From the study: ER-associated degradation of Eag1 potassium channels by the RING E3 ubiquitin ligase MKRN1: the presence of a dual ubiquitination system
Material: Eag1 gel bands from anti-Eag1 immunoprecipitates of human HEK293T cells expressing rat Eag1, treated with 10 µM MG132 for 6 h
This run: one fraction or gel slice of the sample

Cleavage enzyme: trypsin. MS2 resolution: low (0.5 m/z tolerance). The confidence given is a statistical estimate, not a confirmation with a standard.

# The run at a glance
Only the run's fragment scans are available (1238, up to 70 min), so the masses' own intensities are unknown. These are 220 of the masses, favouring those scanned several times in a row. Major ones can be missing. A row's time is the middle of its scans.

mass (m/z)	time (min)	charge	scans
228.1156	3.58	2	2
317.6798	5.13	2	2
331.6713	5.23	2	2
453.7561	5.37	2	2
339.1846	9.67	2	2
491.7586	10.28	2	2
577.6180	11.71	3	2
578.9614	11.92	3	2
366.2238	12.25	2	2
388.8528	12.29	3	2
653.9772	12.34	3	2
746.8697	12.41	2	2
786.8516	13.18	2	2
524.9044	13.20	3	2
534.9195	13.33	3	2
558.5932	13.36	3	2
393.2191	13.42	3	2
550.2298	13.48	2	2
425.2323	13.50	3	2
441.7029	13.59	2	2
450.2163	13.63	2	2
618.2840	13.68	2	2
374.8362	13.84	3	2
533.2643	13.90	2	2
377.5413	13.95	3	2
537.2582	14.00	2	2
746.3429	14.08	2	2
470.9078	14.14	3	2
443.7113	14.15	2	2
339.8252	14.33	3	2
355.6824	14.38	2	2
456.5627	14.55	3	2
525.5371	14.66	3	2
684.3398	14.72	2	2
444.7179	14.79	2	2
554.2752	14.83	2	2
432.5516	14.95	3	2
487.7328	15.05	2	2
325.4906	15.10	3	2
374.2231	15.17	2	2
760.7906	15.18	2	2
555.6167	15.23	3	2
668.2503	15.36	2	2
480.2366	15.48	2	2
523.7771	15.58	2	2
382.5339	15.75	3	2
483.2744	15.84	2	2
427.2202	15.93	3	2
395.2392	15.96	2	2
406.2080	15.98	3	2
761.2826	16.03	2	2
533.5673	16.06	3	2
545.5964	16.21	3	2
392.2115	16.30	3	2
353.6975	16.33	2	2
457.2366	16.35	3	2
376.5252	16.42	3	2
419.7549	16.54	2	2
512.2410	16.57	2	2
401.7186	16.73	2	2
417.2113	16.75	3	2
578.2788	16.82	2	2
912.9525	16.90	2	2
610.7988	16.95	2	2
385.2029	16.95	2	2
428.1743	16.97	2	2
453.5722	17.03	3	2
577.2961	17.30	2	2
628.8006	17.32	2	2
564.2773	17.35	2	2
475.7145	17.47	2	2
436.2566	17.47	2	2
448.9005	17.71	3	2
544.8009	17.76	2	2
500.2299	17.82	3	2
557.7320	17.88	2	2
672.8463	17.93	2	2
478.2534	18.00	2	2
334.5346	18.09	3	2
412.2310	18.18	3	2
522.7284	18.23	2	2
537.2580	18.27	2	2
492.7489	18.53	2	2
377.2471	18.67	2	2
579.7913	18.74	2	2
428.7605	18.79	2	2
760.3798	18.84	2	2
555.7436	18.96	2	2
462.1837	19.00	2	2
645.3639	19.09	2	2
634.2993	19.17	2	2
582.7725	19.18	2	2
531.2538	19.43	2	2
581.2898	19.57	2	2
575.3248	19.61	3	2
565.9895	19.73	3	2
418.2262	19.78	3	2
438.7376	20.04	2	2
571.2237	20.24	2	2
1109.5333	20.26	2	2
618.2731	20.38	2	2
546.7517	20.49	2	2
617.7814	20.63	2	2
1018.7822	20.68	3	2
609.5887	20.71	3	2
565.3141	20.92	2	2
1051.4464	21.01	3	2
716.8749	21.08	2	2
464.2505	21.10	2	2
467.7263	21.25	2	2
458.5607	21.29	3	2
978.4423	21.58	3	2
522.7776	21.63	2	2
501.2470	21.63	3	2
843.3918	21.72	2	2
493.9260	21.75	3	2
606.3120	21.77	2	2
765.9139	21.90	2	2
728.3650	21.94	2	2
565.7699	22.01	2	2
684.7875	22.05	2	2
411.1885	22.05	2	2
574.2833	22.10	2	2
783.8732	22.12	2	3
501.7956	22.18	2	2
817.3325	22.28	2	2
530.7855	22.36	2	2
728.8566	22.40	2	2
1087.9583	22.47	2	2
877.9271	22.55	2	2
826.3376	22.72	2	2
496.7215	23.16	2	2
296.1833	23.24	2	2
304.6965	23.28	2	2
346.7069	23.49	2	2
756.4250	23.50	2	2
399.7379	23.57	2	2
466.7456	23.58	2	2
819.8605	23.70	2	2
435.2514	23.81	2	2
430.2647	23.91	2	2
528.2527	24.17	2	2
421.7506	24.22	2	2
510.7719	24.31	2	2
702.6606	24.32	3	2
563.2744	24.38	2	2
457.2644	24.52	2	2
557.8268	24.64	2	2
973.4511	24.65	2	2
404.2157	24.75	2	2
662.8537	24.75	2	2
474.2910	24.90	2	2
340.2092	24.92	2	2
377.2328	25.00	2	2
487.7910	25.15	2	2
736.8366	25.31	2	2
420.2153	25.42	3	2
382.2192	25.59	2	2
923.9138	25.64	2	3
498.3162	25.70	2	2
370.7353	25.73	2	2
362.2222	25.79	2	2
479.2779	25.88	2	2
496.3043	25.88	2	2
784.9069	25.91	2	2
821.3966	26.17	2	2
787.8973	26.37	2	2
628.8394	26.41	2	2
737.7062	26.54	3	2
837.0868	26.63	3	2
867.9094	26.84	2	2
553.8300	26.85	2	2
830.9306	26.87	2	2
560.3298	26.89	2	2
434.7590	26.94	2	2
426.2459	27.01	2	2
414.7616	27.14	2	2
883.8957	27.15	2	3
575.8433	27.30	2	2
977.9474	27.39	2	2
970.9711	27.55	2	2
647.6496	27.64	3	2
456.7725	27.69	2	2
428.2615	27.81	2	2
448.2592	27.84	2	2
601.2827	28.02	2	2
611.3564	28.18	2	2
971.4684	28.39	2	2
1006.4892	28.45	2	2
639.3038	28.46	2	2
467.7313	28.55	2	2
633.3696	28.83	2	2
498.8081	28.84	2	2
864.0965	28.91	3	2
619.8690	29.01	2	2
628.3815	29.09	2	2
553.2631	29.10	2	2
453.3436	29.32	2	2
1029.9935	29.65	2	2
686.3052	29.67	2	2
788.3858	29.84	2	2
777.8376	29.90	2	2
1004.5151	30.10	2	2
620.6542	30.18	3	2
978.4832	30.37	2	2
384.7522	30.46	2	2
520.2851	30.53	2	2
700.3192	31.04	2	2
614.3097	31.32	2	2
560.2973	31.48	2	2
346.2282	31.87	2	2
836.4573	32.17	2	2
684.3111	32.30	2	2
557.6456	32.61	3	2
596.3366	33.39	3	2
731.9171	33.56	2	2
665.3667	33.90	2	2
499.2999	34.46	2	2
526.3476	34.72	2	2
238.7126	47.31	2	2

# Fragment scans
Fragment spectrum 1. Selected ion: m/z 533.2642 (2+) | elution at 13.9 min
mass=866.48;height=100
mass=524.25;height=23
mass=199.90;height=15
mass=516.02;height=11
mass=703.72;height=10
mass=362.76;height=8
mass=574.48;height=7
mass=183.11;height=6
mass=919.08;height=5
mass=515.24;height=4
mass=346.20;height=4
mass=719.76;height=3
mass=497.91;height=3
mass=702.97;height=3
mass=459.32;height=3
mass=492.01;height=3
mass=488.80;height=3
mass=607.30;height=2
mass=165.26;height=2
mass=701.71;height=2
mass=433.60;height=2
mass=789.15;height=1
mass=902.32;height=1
Peaks accounted for: 459.32 y4, 574.48 y5 +D, 866.48 y7 +YE, 497.91 y8^2+ +Q, 199.90 b2 +AQ, 492.01 b4 +YE, 607.30 b5 +D, 488.80 y8-H2O^2+, 183.11 b2-NH3, 902.32 b8-NH3, 524.25 precursor-H2O^2+
Match: AQYEDIAQK (confidence 99%)

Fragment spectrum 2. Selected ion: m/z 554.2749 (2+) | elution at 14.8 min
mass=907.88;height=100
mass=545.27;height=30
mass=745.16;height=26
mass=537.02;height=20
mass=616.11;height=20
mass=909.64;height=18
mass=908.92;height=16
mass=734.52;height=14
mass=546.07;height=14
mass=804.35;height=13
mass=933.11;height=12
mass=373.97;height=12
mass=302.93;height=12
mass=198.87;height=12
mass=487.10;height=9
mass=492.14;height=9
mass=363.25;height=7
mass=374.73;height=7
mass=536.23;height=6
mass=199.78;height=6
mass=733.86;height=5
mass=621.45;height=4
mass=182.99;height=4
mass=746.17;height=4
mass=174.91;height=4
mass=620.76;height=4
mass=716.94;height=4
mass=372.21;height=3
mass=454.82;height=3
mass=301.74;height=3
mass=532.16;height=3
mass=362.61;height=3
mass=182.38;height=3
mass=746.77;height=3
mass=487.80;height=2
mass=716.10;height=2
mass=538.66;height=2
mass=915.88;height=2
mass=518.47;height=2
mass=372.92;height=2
Peaks accounted for: 174.91 y1 +R, 302.93 y2 +Q, 373.97 y3 +A, 487.10 y4 +I, 616.11 y5 +E, 745.16 y6 +E, 372.92 y6^2+, 454.82 y7^2+ +Y, 518.47 y8^2+ +Q, 492.14 b4, 933.11 b8, 182.99 b2-NH3, 716.10 b6-H2O, 545.27 precursor-H2O^2+, 746.17 y6 13C
Match: AQYEEIAQR (confidence 99%)

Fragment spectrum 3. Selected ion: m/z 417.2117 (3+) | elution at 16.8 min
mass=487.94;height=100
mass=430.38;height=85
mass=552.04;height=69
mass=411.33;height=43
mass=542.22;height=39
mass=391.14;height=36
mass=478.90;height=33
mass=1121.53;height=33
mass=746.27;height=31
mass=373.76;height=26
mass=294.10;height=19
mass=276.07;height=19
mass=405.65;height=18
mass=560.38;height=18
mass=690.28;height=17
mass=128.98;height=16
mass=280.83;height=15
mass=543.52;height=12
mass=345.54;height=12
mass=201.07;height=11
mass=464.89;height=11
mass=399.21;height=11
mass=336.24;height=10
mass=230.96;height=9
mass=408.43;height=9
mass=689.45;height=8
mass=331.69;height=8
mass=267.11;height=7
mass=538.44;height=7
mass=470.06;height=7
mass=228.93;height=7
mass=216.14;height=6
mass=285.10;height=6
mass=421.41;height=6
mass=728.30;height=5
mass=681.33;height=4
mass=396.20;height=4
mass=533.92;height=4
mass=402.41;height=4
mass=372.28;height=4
Peaks accounted for: 294.10 y2 +FK, 216.14 y3^2+ +H, 560.38 y4 +E, 689.45 y5 +E, 746.27 y6 +G, 373.76 y6^2+, 430.38 y7^2+ +L, 487.94 y8^2+ +D, 276.07 b2 +FK, 391.14 b3 +D, 690.28 b6 +LGE, 478.90 b8^2+ +EH, 128.98 y1-H2O, 542.22 y4-H2O, 336.24 y5-H2O^2+, 728.30 y6-H2O, 280.83 y4^2+ or b5^2+, 345.54 b6^2+ or y5^2+, 552.04 y9^2+ or b9^2+, 411.33 precursor-H2O^3+
Match: FKDLGEEHFK (confidence 99%)

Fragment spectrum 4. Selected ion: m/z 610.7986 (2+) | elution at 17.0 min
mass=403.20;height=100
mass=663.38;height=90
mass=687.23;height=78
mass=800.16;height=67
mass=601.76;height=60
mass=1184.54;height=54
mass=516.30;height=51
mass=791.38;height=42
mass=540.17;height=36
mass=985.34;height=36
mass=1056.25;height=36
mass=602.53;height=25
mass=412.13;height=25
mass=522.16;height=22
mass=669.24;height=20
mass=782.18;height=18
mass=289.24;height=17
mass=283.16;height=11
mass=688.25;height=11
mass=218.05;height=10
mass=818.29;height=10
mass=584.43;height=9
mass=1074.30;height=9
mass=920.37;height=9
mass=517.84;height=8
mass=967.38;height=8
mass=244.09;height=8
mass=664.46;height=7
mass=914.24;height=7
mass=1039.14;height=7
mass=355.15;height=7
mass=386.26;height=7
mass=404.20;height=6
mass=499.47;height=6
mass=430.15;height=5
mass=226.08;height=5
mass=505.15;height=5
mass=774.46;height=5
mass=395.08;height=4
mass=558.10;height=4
Peaks accounted for: 218.05 y2 +AK, 289.24 y3 +A, 403.20 y4 +N, 516.30 y5 +I, 663.38 y6 +F, 791.38 y7 +Q, 920.37 y8 +E, 517.84 y9^2+ +N, 430.15 b4, 558.10 b5 +Q, 818.29 b7 +FI, 1074.30 b10 +NAA, 386.26 y4-NH3, 774.46 y7-NH3, 283.16 b3-H2O, 412.13 b4-H2O, 540.17 b5-H2O, 687.23 b6-H2O, 914.24 b8-H2O, 985.34 b9-H2O, 601.76 precursor-H2O^2+, 404.20 y4 13C, 664.46 y6 13C, 688.25 b6-H2O 13C
Match: EGNEQFINAAK (confidence 99%)

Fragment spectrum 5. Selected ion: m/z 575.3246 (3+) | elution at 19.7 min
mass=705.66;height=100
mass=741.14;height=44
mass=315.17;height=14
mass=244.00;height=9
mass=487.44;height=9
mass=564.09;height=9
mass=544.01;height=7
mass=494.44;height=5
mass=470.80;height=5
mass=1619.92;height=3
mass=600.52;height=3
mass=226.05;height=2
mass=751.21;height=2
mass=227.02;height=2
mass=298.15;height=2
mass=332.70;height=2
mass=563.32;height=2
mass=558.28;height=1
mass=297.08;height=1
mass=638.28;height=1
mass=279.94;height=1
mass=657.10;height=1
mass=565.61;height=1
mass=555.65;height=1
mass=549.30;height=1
Peaks accounted for: 487.44 y8^2+, 544.01 y9^2+ +L, 600.52 y10^2+ +I, 705.66 y12^2+ +PL, 470.80 y12^3+, 741.14 y13^2+ +A, 494.44 y13^3+, 244.00 b2 +NE, 315.17 b3 +A, 638.28 b6 +PLI, 226.05 b2-H2O
Match: NEAPLILPPDHPVRR (confidence 99%)

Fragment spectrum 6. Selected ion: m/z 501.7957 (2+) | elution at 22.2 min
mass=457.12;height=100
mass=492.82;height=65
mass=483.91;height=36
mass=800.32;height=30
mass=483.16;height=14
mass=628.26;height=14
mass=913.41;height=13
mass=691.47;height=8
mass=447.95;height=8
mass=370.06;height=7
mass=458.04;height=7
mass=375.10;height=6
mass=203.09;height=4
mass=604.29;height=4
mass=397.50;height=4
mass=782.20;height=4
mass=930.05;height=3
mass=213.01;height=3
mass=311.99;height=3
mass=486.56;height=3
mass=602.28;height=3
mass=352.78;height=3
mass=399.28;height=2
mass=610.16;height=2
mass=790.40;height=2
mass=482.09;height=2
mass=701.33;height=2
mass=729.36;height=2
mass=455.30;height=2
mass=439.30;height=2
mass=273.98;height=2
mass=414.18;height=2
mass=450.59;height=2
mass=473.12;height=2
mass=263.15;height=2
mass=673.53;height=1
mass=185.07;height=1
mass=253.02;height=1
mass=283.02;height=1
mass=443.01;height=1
Peaks accounted for: 203.09 y2 +LA, 375.10 y4 +TA, 604.29 y6 +TQ, 691.47 y7 +S, 790.40 y8 +V, 213.01 b2 +LV, 311.99 b3 +V, 399.28 b4 +S, 628.26 b6 +TQ, 729.36 b7 +T, 800.32 b8 +A, 913.41 b9 +L, 482.09 b5-H2O, 483.16 b5-NH3, 610.16 b6-H2O, 782.20 b8-H2O, 701.33 a7, 492.82 precursor-H2O^2+
Match: LVVSTQTALA (confidence 99%)

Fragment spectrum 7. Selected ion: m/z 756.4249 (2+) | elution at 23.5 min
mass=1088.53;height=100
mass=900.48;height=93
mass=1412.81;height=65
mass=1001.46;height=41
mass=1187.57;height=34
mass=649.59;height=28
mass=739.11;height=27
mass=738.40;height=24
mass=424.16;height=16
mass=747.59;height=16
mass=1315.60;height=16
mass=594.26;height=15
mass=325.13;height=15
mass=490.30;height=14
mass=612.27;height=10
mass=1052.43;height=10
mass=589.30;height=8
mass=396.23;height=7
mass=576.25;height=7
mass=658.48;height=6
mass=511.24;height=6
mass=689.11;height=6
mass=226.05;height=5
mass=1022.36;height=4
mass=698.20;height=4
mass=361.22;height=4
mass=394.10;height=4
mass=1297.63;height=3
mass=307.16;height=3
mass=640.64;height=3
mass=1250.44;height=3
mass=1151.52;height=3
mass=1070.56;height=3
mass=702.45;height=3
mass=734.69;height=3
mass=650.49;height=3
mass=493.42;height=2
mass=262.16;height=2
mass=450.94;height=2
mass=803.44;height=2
Peaks accounted for: 262.16 y2 +SR, 361.22 y3 +V, 490.30 y4 +E, 589.30 y5 +V, 702.45 y6 +L, 803.44 y7 +T, 900.48 y8 +P, 450.94 y8^2+, 1001.46 y9 +T, 1088.53 y10 +S, 1187.57 y11 +V, 1315.60 y12 +Q, 658.48 y12^2+, 1412.81 y13 +P, 325.13 b3 +VPQ, 424.16 b4 +V, 511.24 b5 +S, 612.27 b6 +T, 1151.52 b11, 1070.56 y10-H2O, 1297.63 y12-H2O, 649.59 y12-H2O^2+, 307.16 b3-H2O, 594.26 b6-H2O, 396.23 a4, 747.59 precursor-H2O^2+
Match: VPQVSTPTLVEVSR (confidence 99%)

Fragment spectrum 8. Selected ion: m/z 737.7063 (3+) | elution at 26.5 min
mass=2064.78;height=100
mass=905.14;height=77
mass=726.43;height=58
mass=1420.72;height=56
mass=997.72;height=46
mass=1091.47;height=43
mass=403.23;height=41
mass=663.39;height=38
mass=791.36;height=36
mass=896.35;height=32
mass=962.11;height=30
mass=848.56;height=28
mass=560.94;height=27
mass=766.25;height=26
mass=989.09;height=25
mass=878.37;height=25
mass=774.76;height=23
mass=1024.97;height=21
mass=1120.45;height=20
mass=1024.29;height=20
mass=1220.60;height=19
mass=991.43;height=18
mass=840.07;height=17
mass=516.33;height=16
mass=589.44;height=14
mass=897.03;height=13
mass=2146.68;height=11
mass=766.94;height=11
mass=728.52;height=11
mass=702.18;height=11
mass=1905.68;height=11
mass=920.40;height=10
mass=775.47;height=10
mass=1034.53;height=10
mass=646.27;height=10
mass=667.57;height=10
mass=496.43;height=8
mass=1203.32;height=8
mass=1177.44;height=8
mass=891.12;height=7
Compared with scan 4, this peptide measures about 990.51 Da heavier. Shared peaks include that scan's y4, y5, y6, y7 and y8. Shifted by that mass: that scan's b4 to 1420.72 (b13 here), b10 to 2064.78 (b19 here).
Peaks accounted for: 403.23 y4, 516.33 y5 +I, 663.39 y6 +F, 791.36 y7 +Q, 920.40 y8 +E, 1034.53 y9 +N, 1091.47 y10 +G, 1220.60 y11 +E, 667.57 y12^2+ +L, 878.37 b8, 991.43 b9 +L, 496.43 b9^2+, 1120.45 b10 +E, 560.94 b10^2+, 1177.44 b11 +G, 589.44 b11^2+, 1420.72 b13 +NE, 848.56 b15^2+ +QF, 905.14 b16^2+ +I, 962.11 b17^2+ +N, 997.72 b18^2+ +A, 2064.78 b19 +A, 702.18 b13-H2O^2+ or b13-NH3^2+, 774.76 b14^2+ or y14^2+, 896.35 b16-H2O^2+ or b16-NH3^2+, 1024.29 b19-H2O^2+ or b19-NH3^2+
Match: LGEHNIDVLEGNEQFINAAK (confidence 99%)

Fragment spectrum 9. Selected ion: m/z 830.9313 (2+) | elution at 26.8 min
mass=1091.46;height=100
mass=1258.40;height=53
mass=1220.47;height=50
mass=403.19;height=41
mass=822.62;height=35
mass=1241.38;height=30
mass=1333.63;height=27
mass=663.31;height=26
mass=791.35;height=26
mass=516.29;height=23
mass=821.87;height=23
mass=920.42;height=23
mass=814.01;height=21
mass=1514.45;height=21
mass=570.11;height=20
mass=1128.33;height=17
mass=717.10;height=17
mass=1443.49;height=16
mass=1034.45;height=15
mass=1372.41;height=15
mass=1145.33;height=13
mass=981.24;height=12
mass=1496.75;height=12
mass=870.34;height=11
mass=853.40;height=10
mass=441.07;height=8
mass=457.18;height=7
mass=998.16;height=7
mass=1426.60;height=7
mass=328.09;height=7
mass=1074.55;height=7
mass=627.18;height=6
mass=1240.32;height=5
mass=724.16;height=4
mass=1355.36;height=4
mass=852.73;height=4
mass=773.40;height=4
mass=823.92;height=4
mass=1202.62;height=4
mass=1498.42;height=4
Relative to scan 4, the neutral mass is about 440.27 Da heavier. Recurring here: scan 4's y4, y5, y6, y7 and y8. Moved by the same mass: scan 4's b4 to 870.34 (b8 here), b7 to 1258.40 (b11 here).
Peaks accounted for: 403.19 y4, 516.29 y5 +I, 663.31 y6 +F, 791.35 y7 +Q, 920.42 y8 +E, 1034.45 y9 +N, 1091.46 y10 +G, 1220.47 y11 +E, 1333.63 y12 +L, 717.10 y13^2+ +V, 328.09 b3 +IDV, 441.07 b4 +L, 570.11 b5 +E, 627.18 b6 +G, 870.34 b8 +NE, 1145.33 b10 +QF, 1258.40 b11 +I, 1443.49 b13 +NA, 773.40 y7-H2O, 1074.55 y10-NH3, 1202.62 y11-H2O, 724.16 b7-NH3, 853.40 b8-NH3, 1426.60 b13-NH3, 1496.75 b14-H2O, 821.87 precursor-H2O^2+
Match: IDVLEGNEQFINAAK (confidence 99%)

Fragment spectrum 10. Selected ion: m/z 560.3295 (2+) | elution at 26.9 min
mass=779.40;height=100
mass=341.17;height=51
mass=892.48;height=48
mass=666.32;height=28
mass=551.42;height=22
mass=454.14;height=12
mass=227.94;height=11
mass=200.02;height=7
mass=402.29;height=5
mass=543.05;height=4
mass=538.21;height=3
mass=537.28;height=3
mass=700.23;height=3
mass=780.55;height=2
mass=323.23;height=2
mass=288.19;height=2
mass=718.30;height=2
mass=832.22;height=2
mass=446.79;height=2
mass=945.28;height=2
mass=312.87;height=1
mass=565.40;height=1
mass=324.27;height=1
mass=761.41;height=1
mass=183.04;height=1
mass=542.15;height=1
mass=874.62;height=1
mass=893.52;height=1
Peaks accounted for: 288.19 y2 +LR, 402.29 y3 +N, 666.32 y5 +TY, 779.40 y6 +L, 892.48 y7 +I, 227.94 b2 +NL, 341.17 b3 +I, 454.14 b4 +L, 537.28 b5-H2O, 538.21 b5-NH3, 700.23 b6-H2O, 200.02 a2, 551.42 precursor-H2O^2+, 780.55 y6 13C, 893.52 y7 13C
Match: NLILTYNLR (confidence 99%)

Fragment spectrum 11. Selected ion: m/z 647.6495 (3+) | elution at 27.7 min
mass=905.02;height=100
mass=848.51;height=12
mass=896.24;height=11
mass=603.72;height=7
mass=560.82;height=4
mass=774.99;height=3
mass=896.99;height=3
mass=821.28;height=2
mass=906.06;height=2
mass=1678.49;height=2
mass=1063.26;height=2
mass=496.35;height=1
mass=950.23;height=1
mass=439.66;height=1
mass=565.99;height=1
Compared with scan 8, this peptide measures about 270.17 Da lighter. The peaks in common include that scan's b10^2+, b15^2+ and b16^2+. Shifted by that mass: that scan's y11 to 950.23 (y8 here).
Peaks accounted for: 950.23 y8, 1063.26 y9 +L, 560.82 b10^2+, 774.99 b14^2+, 848.51 b15^2+ +F, 905.02 b16^2+ +I, 896.24 b16-NH3^2+ or b16-H2O^2+
Match: LGEHNIDVLEGNEQFIN (confidence 90%)

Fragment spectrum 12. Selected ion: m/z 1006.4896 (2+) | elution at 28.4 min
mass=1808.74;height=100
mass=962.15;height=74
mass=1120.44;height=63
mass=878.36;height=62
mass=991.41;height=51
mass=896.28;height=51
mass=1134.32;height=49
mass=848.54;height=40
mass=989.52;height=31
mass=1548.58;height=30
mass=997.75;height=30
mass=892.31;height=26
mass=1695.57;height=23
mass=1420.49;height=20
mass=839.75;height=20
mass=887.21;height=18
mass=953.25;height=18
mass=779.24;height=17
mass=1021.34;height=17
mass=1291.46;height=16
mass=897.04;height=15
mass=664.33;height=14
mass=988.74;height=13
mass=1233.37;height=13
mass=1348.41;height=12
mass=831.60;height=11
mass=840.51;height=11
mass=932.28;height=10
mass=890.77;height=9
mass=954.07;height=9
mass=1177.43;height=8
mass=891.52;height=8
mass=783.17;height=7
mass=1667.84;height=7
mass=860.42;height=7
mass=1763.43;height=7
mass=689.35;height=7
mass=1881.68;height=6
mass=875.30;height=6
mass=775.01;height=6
Relative to scan 11, the neutral mass is about 71.04 Da heavier. Recurring here: that scan's b14^2+ and b15^2+. Shifted by that mass: scan 11's y8 to 1021.34 (y9 here), y9 to 1134.32 (y10 here).
Peaks accounted for: 892.31 y8, 1021.34 y9 +E, 1134.32 y10 +L, 1233.37 y11 +V, 1348.41 y12 +D, 664.33 b6, 779.24 b7 +D, 878.36 b8 +V, 991.41 b9 +L, 1120.44 b10 +E, 1177.43 b11 +G, 1291.46 b12 +N, 1420.49 b13 +E, 1548.58 b14 +Q, 775.01 b14^2+, 1695.57 b15 +F, 848.54 b15^2+, 1808.74 b16 +I, 962.15 b17^2+ +N, 875.30 y8-NH3, 1881.68 y17-NH3, 860.42 b8-H2O
Match: LGEHNIDVLEGNEQFINA (confidence 99%)

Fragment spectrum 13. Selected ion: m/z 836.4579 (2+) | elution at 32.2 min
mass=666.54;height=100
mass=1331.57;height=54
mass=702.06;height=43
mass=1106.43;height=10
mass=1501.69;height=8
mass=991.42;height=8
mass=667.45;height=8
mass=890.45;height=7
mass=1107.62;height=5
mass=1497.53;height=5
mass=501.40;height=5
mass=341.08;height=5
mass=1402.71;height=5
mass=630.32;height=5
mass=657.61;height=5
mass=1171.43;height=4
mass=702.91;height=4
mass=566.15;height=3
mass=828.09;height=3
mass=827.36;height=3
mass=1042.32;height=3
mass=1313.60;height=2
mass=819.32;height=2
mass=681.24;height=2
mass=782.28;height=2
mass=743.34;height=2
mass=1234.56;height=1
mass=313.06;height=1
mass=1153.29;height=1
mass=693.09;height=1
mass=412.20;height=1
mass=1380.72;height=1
Peaks accounted for: 501.40 y4, 630.32 y5 +E, 743.34 y6 +L, 890.45 y7 +F, 991.42 y8 +T, 1106.43 y9 +N[Deamidated], 1234.56 y10 +Q, 1331.57 y11 +P, 666.54 y11^2+, 1402.71 y12 +A, 702.06 y12^2+, 1501.69 y13 +V, 341.08 b4, 566.15 b6 +PQ, 681.24 b7 +N[Deamidated], 782.28 b8 +T, 1042.32 b10 +FL, 1171.43 b11 +E, 1497.53 b14 +NIV, 1313.60 y11-H2O, 1380.72 b13-H2O, 827.36 precursor-H2O^2+, 1107.62 y9 13C
Match: GLVAPQN[Deamidated]TFLENIVR (confidence 99%)

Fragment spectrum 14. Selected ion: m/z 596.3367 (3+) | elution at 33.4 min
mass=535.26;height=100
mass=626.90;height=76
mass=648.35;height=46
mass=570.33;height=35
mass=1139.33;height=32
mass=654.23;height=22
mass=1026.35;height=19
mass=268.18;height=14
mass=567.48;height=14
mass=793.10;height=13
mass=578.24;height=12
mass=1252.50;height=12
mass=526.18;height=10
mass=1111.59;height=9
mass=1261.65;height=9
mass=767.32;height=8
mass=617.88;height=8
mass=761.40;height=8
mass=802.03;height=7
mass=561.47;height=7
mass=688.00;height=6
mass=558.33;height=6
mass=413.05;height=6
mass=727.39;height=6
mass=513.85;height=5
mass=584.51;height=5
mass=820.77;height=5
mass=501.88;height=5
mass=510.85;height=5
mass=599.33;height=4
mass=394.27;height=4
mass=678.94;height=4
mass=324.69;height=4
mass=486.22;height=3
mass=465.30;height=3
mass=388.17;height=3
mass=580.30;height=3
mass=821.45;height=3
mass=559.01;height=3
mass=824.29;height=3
Peaks accounted for: 535.26 y4, 268.18 y4^2+, 648.35 y5 +L, 324.69 y5^2+, 761.40 y6 +I, 510.85 y9^2+ +GSD, 567.48 y10^2+ +L, 1261.65 y11 +Q, 688.00 y12^2+ +L, 802.03 y14^2+ +EV, 413.05 b4, 526.18 b5 +L, 654.23 b6 +Q, 767.32 b7 +L, 824.29 b8 +G, 1026.35 b10 +SD, 513.85 b10^2+, 1139.33 b11 +I, 570.33 b11^2+, 1252.50 b12 +L, 626.90 b12^2+, 820.77 b15^2+ +PQY, 558.33 y10-H2O^2+, 678.94 y12-H2O^2+, 793.10 y14-H2O^2+, 617.88 b12-H2O^2+
Match: LAEVLQLGSDILPQYK (confidence 99%)

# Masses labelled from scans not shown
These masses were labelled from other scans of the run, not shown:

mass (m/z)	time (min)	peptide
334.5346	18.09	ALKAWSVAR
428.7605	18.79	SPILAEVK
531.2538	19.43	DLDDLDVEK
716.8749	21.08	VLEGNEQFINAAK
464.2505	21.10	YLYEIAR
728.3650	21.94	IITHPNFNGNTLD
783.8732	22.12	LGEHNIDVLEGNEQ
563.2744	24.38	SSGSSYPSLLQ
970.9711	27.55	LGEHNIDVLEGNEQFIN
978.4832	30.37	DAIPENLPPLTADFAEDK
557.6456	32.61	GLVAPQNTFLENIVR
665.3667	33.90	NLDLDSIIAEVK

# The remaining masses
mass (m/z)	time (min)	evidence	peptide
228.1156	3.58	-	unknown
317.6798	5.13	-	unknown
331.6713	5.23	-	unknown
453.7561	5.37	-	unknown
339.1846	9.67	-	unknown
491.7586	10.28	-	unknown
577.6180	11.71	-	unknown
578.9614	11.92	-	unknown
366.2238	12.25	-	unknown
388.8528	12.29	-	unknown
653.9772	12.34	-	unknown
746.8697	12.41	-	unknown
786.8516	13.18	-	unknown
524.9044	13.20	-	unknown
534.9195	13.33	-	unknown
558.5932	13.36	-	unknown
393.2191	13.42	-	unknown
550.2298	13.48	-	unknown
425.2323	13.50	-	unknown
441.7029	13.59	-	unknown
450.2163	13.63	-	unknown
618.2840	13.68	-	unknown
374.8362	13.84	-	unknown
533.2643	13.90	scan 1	AQYEDIAQK
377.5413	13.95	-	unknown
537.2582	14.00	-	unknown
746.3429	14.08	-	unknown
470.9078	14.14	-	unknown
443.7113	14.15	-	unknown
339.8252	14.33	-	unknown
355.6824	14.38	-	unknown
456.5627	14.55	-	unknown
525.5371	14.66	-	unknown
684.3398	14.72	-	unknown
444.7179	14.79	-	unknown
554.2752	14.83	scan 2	AQYEEIAQR
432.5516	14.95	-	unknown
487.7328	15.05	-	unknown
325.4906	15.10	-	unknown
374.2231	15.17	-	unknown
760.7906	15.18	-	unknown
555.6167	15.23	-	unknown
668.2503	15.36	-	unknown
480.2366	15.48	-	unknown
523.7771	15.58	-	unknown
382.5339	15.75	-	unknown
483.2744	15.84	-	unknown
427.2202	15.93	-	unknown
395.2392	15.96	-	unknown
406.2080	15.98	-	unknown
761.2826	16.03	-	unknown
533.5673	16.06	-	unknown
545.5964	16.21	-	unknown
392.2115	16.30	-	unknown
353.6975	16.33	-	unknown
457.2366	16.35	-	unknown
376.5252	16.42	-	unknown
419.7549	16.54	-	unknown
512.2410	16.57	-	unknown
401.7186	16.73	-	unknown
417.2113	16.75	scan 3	FKDLGEEHFK
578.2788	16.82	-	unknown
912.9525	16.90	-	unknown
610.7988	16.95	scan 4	EGNEQFINAAK
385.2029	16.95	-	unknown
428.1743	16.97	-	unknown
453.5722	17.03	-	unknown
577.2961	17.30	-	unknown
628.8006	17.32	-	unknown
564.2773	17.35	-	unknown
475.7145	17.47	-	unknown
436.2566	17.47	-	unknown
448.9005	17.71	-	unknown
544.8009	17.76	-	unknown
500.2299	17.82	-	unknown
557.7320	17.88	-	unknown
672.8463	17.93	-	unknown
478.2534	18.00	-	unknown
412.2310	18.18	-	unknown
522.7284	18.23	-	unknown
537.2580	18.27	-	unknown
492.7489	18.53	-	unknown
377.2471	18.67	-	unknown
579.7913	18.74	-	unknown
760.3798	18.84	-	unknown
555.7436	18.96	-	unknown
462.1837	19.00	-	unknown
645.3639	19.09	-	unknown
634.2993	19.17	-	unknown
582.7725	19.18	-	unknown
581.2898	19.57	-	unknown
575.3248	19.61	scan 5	NEAPLILPPDHPVRR
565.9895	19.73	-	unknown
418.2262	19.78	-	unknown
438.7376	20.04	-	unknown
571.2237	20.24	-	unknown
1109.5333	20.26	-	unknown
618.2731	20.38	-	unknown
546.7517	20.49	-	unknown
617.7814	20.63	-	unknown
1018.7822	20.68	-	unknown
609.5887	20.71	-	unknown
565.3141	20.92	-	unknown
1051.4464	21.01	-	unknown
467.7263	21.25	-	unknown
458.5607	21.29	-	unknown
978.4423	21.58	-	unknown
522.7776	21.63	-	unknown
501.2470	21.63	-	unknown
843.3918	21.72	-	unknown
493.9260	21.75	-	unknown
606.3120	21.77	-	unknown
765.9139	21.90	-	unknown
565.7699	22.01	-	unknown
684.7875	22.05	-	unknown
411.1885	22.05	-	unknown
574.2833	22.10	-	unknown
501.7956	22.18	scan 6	LVVSTQTALA
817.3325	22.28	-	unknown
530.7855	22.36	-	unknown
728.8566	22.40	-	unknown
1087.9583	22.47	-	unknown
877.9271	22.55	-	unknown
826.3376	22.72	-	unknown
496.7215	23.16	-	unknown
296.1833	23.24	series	probably an ethoxylated polymer, in a series 44.026 Da apart in neutral mass
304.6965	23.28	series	probably an ethoxylated polymer, in a series 44.026 Da apart in neutral mass
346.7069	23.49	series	probably an ethoxylated polymer, in a series 44.026 Da apart in neutral mass
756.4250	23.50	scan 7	VPQVSTPTLVEVSR
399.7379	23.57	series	probably an ethoxylated polymer, in a series 44.026 Da apart in neutral mass
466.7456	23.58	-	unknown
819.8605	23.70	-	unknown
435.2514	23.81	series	probably an ethoxylated polymer, in a series 44.026 Da apart in neutral mass
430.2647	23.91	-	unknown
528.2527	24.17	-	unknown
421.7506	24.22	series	probably an ethoxylated polymer, in a series 44.026 Da apart in neutral mass
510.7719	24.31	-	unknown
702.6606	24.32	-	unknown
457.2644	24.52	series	probably an ethoxylated polymer, in a series 44.026 Da apart in neutral mass
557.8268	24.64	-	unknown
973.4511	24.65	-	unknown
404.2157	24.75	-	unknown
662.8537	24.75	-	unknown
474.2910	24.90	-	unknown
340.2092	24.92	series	probably an ethoxylated polymer, in a series 44.026 Da apart in neutral mass
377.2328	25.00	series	probably an ethoxylated polymer, in a series 44.026 Da apart in neutral mass
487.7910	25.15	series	probably an ethoxylated polymer, in a series 44.026 Da apart in neutral mass
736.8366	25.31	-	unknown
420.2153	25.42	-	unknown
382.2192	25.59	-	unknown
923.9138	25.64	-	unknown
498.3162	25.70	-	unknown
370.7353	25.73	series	probably an ethoxylated polymer, in a series 44.026 Da apart in neutral mass
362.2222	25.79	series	probably an ethoxylated polymer, in a series 44.026 Da apart in neutral mass
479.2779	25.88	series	probably an ethoxylated polymer, in a series 44.026 Da apart in neutral mass
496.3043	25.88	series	probably an ethoxylated polymer, in a series 44.026 Da apart in neutral mass
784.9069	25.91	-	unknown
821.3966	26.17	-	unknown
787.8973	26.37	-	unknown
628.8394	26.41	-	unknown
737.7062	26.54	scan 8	LGEHNIDVLEGNEQFINAAK
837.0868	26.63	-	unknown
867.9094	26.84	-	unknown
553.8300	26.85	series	probably an ethoxylated polymer, in a series 44.026 Da apart in neutral mass
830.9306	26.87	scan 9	IDVLEGNEQFINAAK
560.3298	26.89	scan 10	NLILTYNLR
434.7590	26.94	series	probably an ethoxylated polymer, in a series 44.026 Da apart in neutral mass
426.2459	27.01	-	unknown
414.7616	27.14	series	probably an ethoxylated polymer, in a series 44.026 Da apart in neutral mass
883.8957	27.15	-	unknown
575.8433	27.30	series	probably an ethoxylated polymer, in a series 44.026 Da apart in neutral mass
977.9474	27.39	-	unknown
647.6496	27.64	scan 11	LGEHNIDVLEGNEQFIN
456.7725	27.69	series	probably an ethoxylated polymer, in a series 44.026 Da apart in neutral mass
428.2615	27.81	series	probably an ethoxylated polymer, in a series 44.026 Da apart in neutral mass
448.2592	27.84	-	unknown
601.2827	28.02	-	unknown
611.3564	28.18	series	probably an ethoxylated polymer, in a series 44.026 Da apart in neutral mass
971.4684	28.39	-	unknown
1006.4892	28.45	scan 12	LGEHNIDVLEGNEQFINA
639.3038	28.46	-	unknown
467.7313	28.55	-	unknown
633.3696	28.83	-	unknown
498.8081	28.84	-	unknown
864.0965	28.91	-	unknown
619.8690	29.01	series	probably an ethoxylated polymer, in a series 44.026 Da apart in neutral mass
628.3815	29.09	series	probably an ethoxylated polymer, in a series 44.026 Da apart in neutral mass
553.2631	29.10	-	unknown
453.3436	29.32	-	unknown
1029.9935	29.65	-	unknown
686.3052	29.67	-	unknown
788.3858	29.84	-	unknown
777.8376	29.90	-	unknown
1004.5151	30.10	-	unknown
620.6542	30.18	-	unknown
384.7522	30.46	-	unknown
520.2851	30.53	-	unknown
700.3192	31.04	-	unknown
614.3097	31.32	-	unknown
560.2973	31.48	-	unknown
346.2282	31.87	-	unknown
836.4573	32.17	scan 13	GLVAPQN[Deamidated]TFLENIVR
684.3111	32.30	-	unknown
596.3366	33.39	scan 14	LAEVLQLGSDILPQYK
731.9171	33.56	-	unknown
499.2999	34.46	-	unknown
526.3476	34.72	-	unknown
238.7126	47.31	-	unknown